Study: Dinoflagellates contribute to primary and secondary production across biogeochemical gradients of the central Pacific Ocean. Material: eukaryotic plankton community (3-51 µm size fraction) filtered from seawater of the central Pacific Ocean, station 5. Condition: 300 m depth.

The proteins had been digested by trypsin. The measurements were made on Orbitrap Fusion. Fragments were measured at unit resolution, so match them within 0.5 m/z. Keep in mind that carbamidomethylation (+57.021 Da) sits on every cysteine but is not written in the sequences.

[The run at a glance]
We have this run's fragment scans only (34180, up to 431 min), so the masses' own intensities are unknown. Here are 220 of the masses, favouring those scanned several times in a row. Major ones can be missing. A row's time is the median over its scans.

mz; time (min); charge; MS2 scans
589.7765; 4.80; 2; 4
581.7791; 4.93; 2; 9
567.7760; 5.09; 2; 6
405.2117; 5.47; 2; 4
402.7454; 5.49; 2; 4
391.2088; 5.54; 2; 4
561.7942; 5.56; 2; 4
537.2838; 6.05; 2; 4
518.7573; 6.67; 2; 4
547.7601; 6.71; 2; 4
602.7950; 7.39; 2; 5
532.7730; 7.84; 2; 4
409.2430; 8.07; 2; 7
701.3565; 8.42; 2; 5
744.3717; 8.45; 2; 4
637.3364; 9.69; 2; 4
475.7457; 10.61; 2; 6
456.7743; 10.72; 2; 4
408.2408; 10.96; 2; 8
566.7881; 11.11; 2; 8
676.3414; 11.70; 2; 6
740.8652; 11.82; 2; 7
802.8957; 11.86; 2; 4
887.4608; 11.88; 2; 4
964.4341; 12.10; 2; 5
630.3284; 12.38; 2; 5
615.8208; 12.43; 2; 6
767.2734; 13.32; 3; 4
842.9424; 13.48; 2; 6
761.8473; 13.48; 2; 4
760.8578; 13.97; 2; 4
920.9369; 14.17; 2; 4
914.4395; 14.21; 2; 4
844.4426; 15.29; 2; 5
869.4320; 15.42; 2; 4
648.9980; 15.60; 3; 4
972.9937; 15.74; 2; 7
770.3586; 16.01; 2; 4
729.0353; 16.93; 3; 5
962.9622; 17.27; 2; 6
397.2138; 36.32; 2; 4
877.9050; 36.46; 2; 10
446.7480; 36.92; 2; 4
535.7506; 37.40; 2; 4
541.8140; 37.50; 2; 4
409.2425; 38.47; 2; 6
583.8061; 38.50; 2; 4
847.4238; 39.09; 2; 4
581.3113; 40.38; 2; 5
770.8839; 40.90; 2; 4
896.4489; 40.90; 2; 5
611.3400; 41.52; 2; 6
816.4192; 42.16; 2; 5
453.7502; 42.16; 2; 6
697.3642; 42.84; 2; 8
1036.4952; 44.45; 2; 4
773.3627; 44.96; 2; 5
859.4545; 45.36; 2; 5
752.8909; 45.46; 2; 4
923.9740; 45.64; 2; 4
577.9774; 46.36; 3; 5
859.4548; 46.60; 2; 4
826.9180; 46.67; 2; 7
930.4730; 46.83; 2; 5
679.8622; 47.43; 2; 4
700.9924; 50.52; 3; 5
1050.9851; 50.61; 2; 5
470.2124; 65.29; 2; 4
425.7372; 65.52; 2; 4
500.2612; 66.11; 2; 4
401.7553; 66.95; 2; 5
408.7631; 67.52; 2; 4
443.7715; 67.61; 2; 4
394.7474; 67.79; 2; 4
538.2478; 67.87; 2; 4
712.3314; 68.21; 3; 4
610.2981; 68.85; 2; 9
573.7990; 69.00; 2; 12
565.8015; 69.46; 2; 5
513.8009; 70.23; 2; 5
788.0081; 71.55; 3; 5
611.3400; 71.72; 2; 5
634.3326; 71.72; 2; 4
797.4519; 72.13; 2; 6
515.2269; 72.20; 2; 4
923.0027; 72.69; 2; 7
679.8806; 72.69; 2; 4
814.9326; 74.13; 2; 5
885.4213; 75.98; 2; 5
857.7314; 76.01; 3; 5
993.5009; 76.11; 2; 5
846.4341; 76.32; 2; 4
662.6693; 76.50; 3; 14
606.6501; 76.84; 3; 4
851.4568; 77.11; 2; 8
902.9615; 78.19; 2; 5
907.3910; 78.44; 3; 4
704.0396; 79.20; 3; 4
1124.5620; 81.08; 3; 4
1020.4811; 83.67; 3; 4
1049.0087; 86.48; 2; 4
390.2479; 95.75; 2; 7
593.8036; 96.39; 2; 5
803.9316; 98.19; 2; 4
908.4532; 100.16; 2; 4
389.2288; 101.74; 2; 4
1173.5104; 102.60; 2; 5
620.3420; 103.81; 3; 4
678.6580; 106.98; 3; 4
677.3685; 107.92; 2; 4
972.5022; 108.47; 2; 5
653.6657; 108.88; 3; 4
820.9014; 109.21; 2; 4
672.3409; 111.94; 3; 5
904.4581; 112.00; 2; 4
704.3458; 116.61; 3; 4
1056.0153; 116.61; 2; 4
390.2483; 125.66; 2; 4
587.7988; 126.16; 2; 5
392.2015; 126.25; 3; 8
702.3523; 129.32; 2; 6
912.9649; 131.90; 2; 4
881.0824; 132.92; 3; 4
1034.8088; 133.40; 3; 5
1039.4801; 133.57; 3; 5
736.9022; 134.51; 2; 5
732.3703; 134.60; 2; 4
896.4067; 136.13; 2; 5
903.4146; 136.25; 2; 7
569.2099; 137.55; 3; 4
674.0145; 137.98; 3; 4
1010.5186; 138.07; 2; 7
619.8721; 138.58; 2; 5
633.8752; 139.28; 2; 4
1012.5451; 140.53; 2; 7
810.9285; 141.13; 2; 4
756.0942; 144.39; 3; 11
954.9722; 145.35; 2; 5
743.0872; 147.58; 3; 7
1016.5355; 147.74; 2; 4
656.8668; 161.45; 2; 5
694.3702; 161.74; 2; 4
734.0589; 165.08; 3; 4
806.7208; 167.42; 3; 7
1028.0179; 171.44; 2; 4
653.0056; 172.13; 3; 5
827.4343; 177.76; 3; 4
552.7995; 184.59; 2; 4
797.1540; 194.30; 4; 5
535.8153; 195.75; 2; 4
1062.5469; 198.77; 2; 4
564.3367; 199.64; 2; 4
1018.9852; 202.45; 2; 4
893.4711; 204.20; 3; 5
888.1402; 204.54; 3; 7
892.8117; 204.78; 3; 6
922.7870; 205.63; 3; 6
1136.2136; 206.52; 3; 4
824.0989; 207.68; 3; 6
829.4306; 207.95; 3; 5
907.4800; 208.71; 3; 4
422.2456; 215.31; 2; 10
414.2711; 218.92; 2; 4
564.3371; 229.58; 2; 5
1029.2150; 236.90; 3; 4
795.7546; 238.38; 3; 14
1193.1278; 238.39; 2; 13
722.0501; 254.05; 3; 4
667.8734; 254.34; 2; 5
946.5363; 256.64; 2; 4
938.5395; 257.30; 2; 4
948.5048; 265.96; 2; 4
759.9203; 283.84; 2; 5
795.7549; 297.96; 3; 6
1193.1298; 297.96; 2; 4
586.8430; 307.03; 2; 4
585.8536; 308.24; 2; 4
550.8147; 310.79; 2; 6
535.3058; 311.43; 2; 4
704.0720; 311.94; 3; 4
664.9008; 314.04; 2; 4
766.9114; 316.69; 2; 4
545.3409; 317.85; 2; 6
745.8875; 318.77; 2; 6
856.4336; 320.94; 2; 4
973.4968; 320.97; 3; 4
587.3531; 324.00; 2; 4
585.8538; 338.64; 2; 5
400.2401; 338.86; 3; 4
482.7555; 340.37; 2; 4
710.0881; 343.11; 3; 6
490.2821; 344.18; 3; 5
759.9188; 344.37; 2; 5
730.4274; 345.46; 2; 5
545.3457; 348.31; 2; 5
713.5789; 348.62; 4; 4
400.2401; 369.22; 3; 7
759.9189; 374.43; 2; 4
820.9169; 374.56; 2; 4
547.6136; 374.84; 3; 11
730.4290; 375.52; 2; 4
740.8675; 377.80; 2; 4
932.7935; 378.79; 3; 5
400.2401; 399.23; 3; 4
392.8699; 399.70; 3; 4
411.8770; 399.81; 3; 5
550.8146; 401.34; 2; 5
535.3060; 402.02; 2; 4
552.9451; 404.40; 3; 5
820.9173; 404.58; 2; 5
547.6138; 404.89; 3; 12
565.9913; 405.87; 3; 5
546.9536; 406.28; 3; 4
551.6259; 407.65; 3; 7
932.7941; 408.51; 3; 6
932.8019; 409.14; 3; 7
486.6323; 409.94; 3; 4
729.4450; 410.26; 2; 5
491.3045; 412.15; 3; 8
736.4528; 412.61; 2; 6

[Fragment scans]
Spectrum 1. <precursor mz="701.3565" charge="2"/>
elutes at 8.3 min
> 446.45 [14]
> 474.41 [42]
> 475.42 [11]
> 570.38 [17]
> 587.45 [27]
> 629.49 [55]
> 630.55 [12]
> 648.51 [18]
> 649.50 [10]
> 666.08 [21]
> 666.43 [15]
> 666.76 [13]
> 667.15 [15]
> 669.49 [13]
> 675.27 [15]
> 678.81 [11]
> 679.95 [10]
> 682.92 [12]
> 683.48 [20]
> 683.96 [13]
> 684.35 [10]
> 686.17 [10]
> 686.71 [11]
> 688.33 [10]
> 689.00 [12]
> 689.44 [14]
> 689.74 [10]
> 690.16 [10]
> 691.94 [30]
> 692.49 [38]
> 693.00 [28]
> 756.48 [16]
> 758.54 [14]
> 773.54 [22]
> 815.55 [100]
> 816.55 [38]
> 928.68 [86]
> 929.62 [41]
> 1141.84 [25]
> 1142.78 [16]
Fragment matches: y5 (629.49) | y6 +E (758.54) | y7 +G (815.55) | y8 +I (928.68) | y10 +NV (1141.84) | b4 (474.41) | b5 +I (587.45) | b7 +GE (773.54) | b5-NH3 (570.38) | b7-NH3 (756.48) | a4 (446.45) | p-H2O++ (692.49) | b4 M+1 (475.42) | y5 M+1 (630.55) | y7 M+1 (816.55) | y8 M+1 (929.62) | y10 M+1 (1142.78)
Best candidate: IM(+15.99)NVIGEPIDER
Match confidence: uncertain
Next best: IM(+15.99)NVLGEPIDER (outside chance)
These differ only by I and L, which have the same mass.

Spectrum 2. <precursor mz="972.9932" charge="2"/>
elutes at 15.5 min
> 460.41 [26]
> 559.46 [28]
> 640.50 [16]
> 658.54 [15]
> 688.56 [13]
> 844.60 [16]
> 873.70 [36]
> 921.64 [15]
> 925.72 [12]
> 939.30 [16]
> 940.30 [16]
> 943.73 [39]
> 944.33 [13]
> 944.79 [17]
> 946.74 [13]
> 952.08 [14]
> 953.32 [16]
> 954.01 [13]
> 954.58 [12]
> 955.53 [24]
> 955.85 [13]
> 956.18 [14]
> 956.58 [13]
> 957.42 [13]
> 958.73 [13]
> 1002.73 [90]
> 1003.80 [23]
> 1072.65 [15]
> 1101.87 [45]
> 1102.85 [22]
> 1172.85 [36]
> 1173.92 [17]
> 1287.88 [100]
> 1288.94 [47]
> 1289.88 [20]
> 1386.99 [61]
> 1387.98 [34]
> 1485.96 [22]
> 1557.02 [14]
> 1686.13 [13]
Fragment matches: y4 (460.41) | y6 +EV (688.56) | y8 +NA (873.70) | y9 +E (1002.73) | y10 +V (1101.87) | y11 +A (1172.85) | y12 +D (1287.88) | y13 +V (1386.99) | b5 (559.46) | b6 +V (658.54) | b8 +DA (844.60) | b9 +V (943.73) | b10 +E (1072.65) | b14 (1485.96) | b15 +A (1557.02) | b16 +E (1686.13) | b6-H2O (640.50) | b9-H2O (925.72) | y9 M+1 (1003.80) | y10 M+1 (1102.85) | y11 M+1 (1173.92) | y12 M+1 (1288.94) | y13 M+1 (1387.98)
Best candidate: TQDTLVDAVENAEVAEIK
Match confidence: secure

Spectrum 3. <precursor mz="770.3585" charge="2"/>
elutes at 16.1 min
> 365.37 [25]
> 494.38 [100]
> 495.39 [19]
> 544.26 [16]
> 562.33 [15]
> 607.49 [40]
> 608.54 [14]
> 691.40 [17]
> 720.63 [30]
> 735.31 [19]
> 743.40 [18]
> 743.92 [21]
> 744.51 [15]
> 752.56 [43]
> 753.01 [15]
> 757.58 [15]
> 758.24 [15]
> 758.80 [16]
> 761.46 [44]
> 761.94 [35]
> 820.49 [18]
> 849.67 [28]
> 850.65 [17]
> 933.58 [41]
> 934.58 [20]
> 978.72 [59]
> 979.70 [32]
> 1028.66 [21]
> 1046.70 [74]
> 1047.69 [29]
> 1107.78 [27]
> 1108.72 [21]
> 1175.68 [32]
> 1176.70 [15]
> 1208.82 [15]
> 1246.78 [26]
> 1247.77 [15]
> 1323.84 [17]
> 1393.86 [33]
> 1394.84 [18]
Fragment matches: y3 +AFK (365.37) | y4 +E (494.38) | y5 +I (607.49) | y6 +L (720.63) | y7 +E (849.67) | y8 +E (978.72) | y9 +E (1107.78) | y10 +T (1208.82) | y11 +D (1323.84) | b5 (562.33) | b6 +E (691.40) | b7 +E (820.49) | b8 +L (933.58) | b9 +I (1046.70) | b10 +E (1175.68) | b11 +A (1246.78) | b12 +F (1393.86) | b5-H2O (544.26) | b9-H2O (1028.66) | p-H2O++ (761.46) | y4 M+1 (495.39) | y5 M+1 (608.54) | y7 M+1 (850.65) | b8 M+1 (934.58) | y8 M+1 (979.70) | b9 M+1 (1047.69) | y9 M+1 (1108.72) | b10 M+1 (1176.70) | b11 M+1 (1247.77) | b12 M+1 (1394.84)
Best candidate: DTDTEEELIEAFK
Match confidence: secure

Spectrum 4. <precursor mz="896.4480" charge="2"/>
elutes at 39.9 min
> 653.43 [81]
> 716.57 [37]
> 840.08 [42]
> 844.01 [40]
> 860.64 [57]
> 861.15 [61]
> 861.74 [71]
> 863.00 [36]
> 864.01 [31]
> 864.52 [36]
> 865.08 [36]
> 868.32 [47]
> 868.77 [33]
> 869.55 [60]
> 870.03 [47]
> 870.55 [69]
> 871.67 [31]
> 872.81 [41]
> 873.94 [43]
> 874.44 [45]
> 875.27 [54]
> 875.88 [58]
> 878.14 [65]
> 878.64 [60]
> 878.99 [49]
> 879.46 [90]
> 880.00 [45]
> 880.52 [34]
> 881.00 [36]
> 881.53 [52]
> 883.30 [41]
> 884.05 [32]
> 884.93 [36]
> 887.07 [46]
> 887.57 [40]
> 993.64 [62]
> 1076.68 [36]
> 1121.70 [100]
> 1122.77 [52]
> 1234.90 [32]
Fragment matches: y6 (716.57) | y7 +Y (879.46) | y8 +N (993.64) | y9 +Q (1121.70) | y10 +L (1234.90) | y15++ (840.08) | b10 (1076.68) | b7-H2O (653.43) | p-H2O++ (887.57) | y9 M+1 (1122.77)
Best candidate: (+42.01)-ASQGATLQNYNNELVK
Match confidence: probable

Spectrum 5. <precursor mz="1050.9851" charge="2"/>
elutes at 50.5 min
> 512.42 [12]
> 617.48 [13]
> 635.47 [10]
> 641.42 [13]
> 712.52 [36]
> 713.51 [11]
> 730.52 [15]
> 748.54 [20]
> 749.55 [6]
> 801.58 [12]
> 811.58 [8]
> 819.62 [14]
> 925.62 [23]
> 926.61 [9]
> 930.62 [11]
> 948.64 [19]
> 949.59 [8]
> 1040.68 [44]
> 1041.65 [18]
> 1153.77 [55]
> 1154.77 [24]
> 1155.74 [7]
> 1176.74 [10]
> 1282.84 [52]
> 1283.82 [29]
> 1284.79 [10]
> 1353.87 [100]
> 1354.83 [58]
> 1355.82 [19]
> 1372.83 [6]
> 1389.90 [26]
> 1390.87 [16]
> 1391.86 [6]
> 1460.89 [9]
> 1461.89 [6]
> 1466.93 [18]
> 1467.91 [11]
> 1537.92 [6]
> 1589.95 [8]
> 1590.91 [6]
Fragment matches: y4 (512.42) | y5 +E (641.42) | y6 +A (712.52) | y7 +V (811.58) | y8 +N (925.62) | y9 +D (1040.68) | y10 +L (1153.77) | y11 +E (1282.84) | y12 +A (1353.87) | y13 +I (1466.93) | y14 +A (1537.92) | b6 (635.47) | b7 +I (748.54) | b8 +A (819.62) | b9 +E (948.64) | b11 +LD (1176.74) | b13 +NV (1389.90) | b14 +A (1460.89) | b15 +E (1589.95) | b6-H2O (617.48) | b7-H2O (730.52) | b8-H2O (801.58) | b9-H2O (930.62) | b13-NH3 (1372.83) | y6 M+1 (713.51) | b7 M+1 (749.55) | y8 M+1 (926.61) | b9 M+1 (949.59) | y9 M+1 (1041.65) | y10 M+1 (1154.77) | y11 M+1 (1283.82) | y12 M+1 (1354.83) | b13 M+1 (1390.87) | b14 M+1 (1461.89) | y13 M+1 (1467.91) | b15 M+1 (1590.91)
Best candidate: TAFEDAIAELDNVAEDSYK
Match confidence: secure

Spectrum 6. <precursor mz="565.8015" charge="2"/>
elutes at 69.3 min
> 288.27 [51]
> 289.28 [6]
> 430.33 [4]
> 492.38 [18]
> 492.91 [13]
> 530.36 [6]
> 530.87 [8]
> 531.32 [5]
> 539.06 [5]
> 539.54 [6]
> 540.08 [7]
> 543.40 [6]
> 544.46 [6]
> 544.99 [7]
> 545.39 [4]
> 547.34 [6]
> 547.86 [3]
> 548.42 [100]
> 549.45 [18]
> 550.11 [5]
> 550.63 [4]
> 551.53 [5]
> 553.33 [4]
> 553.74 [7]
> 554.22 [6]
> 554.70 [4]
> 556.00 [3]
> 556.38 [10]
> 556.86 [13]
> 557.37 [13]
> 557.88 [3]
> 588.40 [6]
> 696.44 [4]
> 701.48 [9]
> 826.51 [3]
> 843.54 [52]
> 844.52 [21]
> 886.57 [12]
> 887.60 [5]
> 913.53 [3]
Fragment matches: y2 +LR (288.27) | y5 +NAD (588.40) | y6 +L (701.48) | y8 +GQ (886.57) | y9++ +P (492.38) | b4 (430.33) | b5 +L (543.40) | b8 +NAD (843.54) | b8-NH3 (826.51) | p-H2O++ (556.86) | b8 M+1 (844.52) | y8 M+1 (887.60)
Best candidate: FPGQLNADLR
Match confidence: secure

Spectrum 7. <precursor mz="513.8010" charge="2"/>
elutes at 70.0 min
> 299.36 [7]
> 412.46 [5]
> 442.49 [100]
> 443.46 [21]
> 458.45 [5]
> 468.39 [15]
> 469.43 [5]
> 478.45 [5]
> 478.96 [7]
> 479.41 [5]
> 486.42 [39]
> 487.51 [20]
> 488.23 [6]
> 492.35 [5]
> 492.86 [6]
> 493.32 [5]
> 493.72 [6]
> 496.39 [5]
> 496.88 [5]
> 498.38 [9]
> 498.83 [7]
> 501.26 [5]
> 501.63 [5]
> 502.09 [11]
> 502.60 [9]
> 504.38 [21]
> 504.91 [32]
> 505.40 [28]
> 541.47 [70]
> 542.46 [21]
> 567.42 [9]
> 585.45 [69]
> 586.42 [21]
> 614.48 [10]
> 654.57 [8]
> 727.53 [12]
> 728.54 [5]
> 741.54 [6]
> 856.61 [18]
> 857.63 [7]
Fragment matches: y4 (442.49) | y5 +V (541.47) | y6 +L (654.57) | y7 +S (741.54) | y8 +D (856.61) | y9++ +V (478.45) | b5 (486.42) | b6 +V (585.45) | b5-H2O (468.39) | b6-H2O (567.42) | a5 (458.45) | p-H2O++ (504.91) | y4 M+1 (443.46) | b5-H2O M+1 (469.43) | y5 M+1 (542.46) | b6 M+1 (586.42) | y8 M+1 (857.63)
Best candidate: AVDSLVPIGR
Match confidence: secure

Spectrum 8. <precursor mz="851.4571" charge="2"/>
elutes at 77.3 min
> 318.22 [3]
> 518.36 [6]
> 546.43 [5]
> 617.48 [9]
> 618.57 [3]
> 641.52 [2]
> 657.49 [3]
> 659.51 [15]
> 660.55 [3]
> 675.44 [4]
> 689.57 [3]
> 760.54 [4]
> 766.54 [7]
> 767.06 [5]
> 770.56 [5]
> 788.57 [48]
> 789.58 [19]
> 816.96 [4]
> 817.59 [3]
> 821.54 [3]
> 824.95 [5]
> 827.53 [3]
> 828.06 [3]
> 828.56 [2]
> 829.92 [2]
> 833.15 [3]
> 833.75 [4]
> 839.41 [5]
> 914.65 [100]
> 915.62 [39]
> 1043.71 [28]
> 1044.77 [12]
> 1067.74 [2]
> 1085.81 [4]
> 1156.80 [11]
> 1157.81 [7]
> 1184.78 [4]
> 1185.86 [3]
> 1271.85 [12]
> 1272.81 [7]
Fragment matches: y4 (518.36) | y5 +V (617.48) | y7 +TV (817.59) | y8 +P (914.65) | y9 +E (1043.71) | y10 +L (1156.80) | y11 +D (1271.85) | y13++ +FI (766.54) | b3 +AVF (318.22) | b5 +ID (546.43) | b6 +L (659.51) | b7 +E (788.57) | b10 +PTV (1085.81) | b11 +V (1184.78) | b6-H2O (641.52) | b7-H2O (770.56) | b10-H2O (1067.74) | a7 (760.54) | y5 M+1 (618.57) | b6 M+1 (660.55) | b7 M+1 (789.58) | y8 M+1 (915.62) | y9 M+1 (1044.77) | y10 M+1 (1157.81) | b11 M+1 (1185.86) | y11 M+1 (1272.81)
Best candidate: AVFIDLEPTVVDEVR
Match confidence: secure

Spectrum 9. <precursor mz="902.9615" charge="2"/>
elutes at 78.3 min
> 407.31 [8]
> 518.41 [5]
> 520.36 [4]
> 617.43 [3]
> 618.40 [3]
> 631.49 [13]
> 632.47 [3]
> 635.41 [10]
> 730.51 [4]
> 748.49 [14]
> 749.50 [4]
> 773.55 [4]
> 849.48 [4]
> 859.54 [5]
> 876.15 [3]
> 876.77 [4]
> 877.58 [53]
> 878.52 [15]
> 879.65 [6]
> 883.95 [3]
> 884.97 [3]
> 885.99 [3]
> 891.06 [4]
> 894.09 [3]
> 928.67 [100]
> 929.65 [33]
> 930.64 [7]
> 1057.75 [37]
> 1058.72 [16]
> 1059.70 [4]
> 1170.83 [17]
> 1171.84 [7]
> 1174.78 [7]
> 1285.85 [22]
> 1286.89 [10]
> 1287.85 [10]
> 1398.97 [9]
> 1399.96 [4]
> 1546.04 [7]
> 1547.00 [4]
Fragment matches: y4 (518.41) | y5 +I (631.49) | y8 +PTV (928.67) | y9 +E (1057.75) | y10 +L (1170.83) | y11 +D (1285.85) | y12 +L (1398.97) | y13 +F (1546.04) | y13++ (773.55) | b3 +CVF (407.31) | b4 +L (520.36) | b5 +D (635.41) | b6 +L (748.49) | b7 +E (877.58) | b10 +PTV (1174.78) | b11 +I (1287.85) | b5-H2O (617.43) | b7-H2O (859.54) | a7 (849.48) | p-H2O++ (894.09) | y5 M+1 (632.47) | b6 M+1 (749.50) | b7 M+1 (878.52) | y8 M+1 (929.65) | y9 M+1 (1058.72) | y10 M+1 (1171.84) | y11 M+1 (1286.89) | y12 M+1 (1399.96) | y13 M+1 (1547.00)
Best candidate: CVFLDLEPTVIDEVR
Match confidence: secure

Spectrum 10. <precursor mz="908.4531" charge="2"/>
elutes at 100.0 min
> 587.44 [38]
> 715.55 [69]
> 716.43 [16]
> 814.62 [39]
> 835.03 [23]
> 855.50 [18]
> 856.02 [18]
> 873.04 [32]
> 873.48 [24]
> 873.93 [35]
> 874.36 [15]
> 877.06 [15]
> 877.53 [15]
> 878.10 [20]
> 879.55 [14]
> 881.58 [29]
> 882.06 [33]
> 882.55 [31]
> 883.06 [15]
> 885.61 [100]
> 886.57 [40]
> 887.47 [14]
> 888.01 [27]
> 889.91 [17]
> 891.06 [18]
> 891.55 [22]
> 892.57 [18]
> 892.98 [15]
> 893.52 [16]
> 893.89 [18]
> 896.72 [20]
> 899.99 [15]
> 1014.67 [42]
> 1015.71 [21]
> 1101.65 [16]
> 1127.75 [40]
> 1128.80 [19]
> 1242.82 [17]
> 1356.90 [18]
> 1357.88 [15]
Fragment matches: y5 (587.44) | y6 +Q (715.55) | y7 +V (814.62) | y8 +A (885.61) | y9 +E (1014.67) | y10 +L (1127.75) | y11 +D (1242.82) | y12 +N (1356.90) | y15++ +PSQ (835.03) | b10 (1101.65) | y6 M+1 (716.43) | y8 M+1 (886.57) | y9 M+1 (1015.71) | y10 M+1 (1128.80) | y12 M+1 (1357.88)
Best candidate: FPSQNDLEAVQGNIQR
Match confidence: secure

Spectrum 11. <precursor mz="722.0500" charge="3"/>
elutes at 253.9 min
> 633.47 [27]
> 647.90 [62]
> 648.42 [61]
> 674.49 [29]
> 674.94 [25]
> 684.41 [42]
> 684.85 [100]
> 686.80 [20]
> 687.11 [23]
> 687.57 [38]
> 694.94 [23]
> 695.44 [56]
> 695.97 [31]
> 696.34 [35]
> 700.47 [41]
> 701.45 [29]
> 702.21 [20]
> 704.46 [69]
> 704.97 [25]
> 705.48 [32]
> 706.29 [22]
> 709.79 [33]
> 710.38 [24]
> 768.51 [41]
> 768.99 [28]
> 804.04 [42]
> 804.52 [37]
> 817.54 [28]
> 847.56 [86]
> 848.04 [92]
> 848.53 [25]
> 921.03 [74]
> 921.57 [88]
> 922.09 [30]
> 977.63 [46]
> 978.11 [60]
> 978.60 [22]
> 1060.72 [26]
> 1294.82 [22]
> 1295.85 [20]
Fragment matches: y5 (633.47) | y7 +IA (817.54) | y9 +NE (1060.72) | y11 +PH (1294.82) | y11++ (647.90) | y14++ +AGL (768.51) | y15++ +A (804.04) | y16++ +S (847.56) | y17++ +F (921.03) | y18++ +L (977.63) | y19+++ +P (684.41) | b7 (700.47) | b13++ (674.49) | y6 or y12++ (704.46) | y11 M+1 (1295.85)
Best candidate: LPLFSAAGLPHNEIAAQVCR
Match confidence: secure

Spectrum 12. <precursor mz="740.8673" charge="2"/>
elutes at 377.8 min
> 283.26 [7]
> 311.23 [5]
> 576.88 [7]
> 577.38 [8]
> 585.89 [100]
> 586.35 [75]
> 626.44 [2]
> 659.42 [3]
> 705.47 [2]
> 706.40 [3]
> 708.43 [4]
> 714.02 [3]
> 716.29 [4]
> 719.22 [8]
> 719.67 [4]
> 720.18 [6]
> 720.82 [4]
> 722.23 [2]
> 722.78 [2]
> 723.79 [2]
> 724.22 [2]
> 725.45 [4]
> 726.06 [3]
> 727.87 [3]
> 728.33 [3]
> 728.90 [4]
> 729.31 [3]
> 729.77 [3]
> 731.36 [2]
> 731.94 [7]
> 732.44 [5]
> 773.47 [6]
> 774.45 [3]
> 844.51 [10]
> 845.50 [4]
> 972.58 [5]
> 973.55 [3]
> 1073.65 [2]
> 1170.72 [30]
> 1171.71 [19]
Fragment matches: y5 (626.44) | y6 +F (773.47) | y7 +A (844.51) | y8 +Q (972.58) | y9 +T (1073.65) | y10 +P (1170.72) | y10++ (585.89) | y11++ +F (659.42) | b2 +YF (311.23) | b6 (708.43) | a2 (283.26) | p-H2O++ (731.94) | y6 M+1 (774.45) | y7 M+1 (845.50) | y8 M+1 (973.55) | y10 M+1 (1171.71)
Best candidate: YFPTQAFNFAFK
Match confidence: secure

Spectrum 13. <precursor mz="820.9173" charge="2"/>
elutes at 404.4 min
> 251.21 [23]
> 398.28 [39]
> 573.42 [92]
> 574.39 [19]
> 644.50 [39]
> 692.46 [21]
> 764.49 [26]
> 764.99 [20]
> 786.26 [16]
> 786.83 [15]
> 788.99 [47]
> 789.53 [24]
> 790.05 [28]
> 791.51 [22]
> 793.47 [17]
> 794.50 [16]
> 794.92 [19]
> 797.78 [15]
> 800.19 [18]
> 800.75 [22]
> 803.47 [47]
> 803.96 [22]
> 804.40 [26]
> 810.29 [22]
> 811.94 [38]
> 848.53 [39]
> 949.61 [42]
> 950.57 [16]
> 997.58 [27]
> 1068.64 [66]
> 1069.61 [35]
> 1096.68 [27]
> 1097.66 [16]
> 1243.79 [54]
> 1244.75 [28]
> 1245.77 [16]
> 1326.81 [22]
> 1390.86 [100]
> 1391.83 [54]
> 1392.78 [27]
Fragment matches: y5 (573.42) | y6 +A (644.50) | y7 +F (791.51) | y8 +G (848.53) | y9 +T (949.61) | y10 +M(+15.99) (1096.68) | y11 +F (1243.79) | y12 +F (1390.86) | y13++ +H (764.49) | b2 +LH (251.21) | b3 +F (398.28) | b5 +FM(+15.99) (692.46) | b6 +T (793.47) | b8 +GF (997.58) | b9 +A (1068.64) | p-H2O++ (811.94) | y5 M+1 (574.39) | y9 M+1 (950.57) | b9 M+1 (1069.61) | y10 M+1 (1097.66) | y11 M+1 (1244.75) | y12 M+1 (1391.83)
Best candidate: LHFFM(+15.99)TGFAPLTSR
Match confidence: secure

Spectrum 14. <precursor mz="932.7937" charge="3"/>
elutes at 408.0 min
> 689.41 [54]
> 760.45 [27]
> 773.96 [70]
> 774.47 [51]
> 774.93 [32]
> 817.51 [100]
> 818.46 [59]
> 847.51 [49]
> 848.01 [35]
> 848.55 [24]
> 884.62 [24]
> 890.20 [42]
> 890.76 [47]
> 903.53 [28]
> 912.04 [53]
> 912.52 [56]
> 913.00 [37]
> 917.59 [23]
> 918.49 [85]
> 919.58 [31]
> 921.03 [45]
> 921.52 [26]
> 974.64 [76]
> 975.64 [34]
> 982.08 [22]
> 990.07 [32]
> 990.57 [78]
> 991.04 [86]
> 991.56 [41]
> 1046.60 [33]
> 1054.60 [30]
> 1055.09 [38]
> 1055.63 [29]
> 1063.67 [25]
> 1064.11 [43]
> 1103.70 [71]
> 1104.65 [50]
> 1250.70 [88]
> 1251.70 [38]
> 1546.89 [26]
Fragment matches: y6 (689.41) | y7 +A (760.45) | y8 +G (817.51) | y9 +T (918.49) | y10 +Q (1046.60) | y11 +G (1103.70) | y12 +F (1250.70) | y17++ (912.04) | y18++ +R (990.07) | y19++ +F (1063.67) | y24+++ (890.20) | b9 (974.64) | b14 (1546.89) | b14++ (773.96) | b15++ +F (847.51) | b20++ or b10-NH3 (1054.60) | y9 M+1 (919.58) | b9 M+1 (975.64) | y11 M+1 (1104.65) | y12 M+1 (1251.70)
Best candidate: AGPFGQLFRPDNFVFGQTGAGNNWAK
Match confidence: probable

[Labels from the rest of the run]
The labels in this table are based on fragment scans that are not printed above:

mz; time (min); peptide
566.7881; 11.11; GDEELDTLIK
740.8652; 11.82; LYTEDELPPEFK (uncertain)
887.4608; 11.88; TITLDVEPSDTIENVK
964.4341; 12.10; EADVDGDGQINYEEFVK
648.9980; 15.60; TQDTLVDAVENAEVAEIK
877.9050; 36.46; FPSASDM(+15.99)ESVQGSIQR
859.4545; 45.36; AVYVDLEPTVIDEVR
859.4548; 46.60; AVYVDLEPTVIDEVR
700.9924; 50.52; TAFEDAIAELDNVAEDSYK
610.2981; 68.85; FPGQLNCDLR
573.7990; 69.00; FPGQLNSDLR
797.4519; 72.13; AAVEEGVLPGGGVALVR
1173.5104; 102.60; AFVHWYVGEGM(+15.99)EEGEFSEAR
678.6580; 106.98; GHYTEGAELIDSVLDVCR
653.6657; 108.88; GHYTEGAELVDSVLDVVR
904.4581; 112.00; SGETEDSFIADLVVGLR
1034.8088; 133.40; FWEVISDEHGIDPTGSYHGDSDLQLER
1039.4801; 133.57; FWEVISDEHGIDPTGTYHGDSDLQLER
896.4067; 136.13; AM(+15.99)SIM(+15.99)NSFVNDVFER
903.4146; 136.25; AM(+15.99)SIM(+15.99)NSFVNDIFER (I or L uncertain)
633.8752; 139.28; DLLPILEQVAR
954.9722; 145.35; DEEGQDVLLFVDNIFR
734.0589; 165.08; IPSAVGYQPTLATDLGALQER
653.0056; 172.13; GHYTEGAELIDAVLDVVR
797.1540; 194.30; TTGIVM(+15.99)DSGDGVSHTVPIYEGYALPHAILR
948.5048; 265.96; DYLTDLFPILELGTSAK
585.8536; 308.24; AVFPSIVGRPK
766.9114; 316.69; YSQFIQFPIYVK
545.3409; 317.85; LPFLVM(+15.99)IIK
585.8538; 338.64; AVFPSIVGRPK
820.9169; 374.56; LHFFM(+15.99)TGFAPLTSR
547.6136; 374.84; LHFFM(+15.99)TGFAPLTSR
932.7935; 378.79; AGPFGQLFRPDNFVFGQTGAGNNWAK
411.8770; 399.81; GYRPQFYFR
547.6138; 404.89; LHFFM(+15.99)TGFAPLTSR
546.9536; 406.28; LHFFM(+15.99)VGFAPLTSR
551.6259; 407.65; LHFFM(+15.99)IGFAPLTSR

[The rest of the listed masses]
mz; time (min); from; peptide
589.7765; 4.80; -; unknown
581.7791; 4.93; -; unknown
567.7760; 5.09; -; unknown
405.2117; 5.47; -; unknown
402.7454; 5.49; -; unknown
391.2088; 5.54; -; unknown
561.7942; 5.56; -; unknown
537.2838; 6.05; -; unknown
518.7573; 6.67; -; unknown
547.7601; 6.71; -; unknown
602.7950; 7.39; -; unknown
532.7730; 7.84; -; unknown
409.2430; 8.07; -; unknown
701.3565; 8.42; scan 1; IM(+15.99)NVIGEPIDER (I or L uncertain)
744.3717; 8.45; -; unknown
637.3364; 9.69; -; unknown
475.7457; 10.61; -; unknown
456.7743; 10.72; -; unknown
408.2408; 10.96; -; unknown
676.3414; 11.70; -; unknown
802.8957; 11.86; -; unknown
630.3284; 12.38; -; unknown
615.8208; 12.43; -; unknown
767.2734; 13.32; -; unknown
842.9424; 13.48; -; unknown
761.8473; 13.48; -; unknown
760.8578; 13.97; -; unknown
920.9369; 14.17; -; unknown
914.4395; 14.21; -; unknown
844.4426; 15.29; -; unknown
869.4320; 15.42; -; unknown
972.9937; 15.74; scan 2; TQDTLVDAVENAEVAEIK
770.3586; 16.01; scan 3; DTDTEEELIEAFK
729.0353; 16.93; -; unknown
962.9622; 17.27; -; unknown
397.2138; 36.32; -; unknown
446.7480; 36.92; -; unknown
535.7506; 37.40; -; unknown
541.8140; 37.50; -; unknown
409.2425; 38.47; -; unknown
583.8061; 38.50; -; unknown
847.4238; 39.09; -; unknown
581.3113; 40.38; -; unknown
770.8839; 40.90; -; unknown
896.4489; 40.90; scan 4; (+42.01)-ASQGATLQNYNNELVK
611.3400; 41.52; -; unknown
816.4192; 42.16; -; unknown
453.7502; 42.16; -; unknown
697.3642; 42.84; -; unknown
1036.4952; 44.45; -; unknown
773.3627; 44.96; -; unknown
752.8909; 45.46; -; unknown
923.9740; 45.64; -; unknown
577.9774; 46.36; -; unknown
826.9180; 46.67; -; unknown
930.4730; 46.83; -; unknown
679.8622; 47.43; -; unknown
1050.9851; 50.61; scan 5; TAFEDAIAELDNVAEDSYK
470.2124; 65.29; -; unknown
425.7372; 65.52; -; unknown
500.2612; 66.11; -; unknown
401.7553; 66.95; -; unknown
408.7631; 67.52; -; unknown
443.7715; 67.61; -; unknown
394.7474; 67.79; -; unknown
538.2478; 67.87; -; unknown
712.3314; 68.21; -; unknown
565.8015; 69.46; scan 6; FPGQLNADLR
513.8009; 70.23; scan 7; AVDSLVPIGR
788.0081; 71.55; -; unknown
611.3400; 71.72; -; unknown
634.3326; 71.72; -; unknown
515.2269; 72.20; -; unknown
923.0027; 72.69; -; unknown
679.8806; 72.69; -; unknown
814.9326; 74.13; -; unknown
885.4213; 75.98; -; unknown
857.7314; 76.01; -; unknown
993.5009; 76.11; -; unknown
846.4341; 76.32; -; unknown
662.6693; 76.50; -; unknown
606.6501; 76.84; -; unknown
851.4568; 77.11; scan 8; AVFIDLEPTVVDEVR
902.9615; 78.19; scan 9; CVFLDLEPTVIDEVR
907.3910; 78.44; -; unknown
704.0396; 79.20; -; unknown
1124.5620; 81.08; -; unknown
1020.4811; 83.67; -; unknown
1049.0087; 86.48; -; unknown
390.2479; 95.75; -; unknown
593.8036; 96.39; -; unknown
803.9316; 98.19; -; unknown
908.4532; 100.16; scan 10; FPSQNDLEAVQGNIQR
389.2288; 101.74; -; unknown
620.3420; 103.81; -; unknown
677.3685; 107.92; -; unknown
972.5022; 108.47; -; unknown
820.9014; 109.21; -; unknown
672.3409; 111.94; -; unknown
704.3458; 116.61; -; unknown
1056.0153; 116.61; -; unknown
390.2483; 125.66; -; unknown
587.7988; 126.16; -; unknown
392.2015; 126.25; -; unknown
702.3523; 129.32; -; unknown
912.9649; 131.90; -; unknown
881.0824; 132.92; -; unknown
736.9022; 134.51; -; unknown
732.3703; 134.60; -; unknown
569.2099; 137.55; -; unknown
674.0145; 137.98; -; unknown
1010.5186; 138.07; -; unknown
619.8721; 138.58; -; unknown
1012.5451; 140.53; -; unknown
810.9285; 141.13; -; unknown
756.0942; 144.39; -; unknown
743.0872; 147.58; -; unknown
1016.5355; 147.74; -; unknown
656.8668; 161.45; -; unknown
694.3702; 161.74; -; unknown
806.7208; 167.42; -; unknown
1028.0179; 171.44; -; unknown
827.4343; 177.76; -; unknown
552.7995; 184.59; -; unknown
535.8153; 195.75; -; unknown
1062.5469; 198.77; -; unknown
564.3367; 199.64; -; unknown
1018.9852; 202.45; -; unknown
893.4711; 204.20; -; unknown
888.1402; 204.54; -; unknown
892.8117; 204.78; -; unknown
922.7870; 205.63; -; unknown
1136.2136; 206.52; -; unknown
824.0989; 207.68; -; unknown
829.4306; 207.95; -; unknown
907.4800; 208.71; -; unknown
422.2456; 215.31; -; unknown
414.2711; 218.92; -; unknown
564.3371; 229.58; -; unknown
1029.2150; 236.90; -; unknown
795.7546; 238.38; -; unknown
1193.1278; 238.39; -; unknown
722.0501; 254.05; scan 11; LPLFSAAGLPHNEIAAQVCR
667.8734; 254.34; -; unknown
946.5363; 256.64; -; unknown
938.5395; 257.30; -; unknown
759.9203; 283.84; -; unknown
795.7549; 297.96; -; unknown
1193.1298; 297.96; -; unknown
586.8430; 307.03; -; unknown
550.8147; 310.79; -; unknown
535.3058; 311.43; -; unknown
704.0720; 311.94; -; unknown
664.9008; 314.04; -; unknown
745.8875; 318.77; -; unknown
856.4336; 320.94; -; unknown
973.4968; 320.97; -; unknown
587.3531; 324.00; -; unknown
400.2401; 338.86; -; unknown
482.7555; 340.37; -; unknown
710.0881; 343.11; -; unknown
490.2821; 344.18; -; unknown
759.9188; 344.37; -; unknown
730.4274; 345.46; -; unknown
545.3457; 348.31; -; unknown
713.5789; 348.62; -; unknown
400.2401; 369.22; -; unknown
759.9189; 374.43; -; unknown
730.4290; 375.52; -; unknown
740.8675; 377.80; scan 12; YFPTQAFNFAFK
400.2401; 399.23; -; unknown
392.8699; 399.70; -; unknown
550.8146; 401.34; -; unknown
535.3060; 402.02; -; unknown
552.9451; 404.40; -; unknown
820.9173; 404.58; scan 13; LHFFM(+15.99)TGFAPLTSR
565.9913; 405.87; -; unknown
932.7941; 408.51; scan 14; AGPFGQLFRPDNFVFGQTGAGNNWAK
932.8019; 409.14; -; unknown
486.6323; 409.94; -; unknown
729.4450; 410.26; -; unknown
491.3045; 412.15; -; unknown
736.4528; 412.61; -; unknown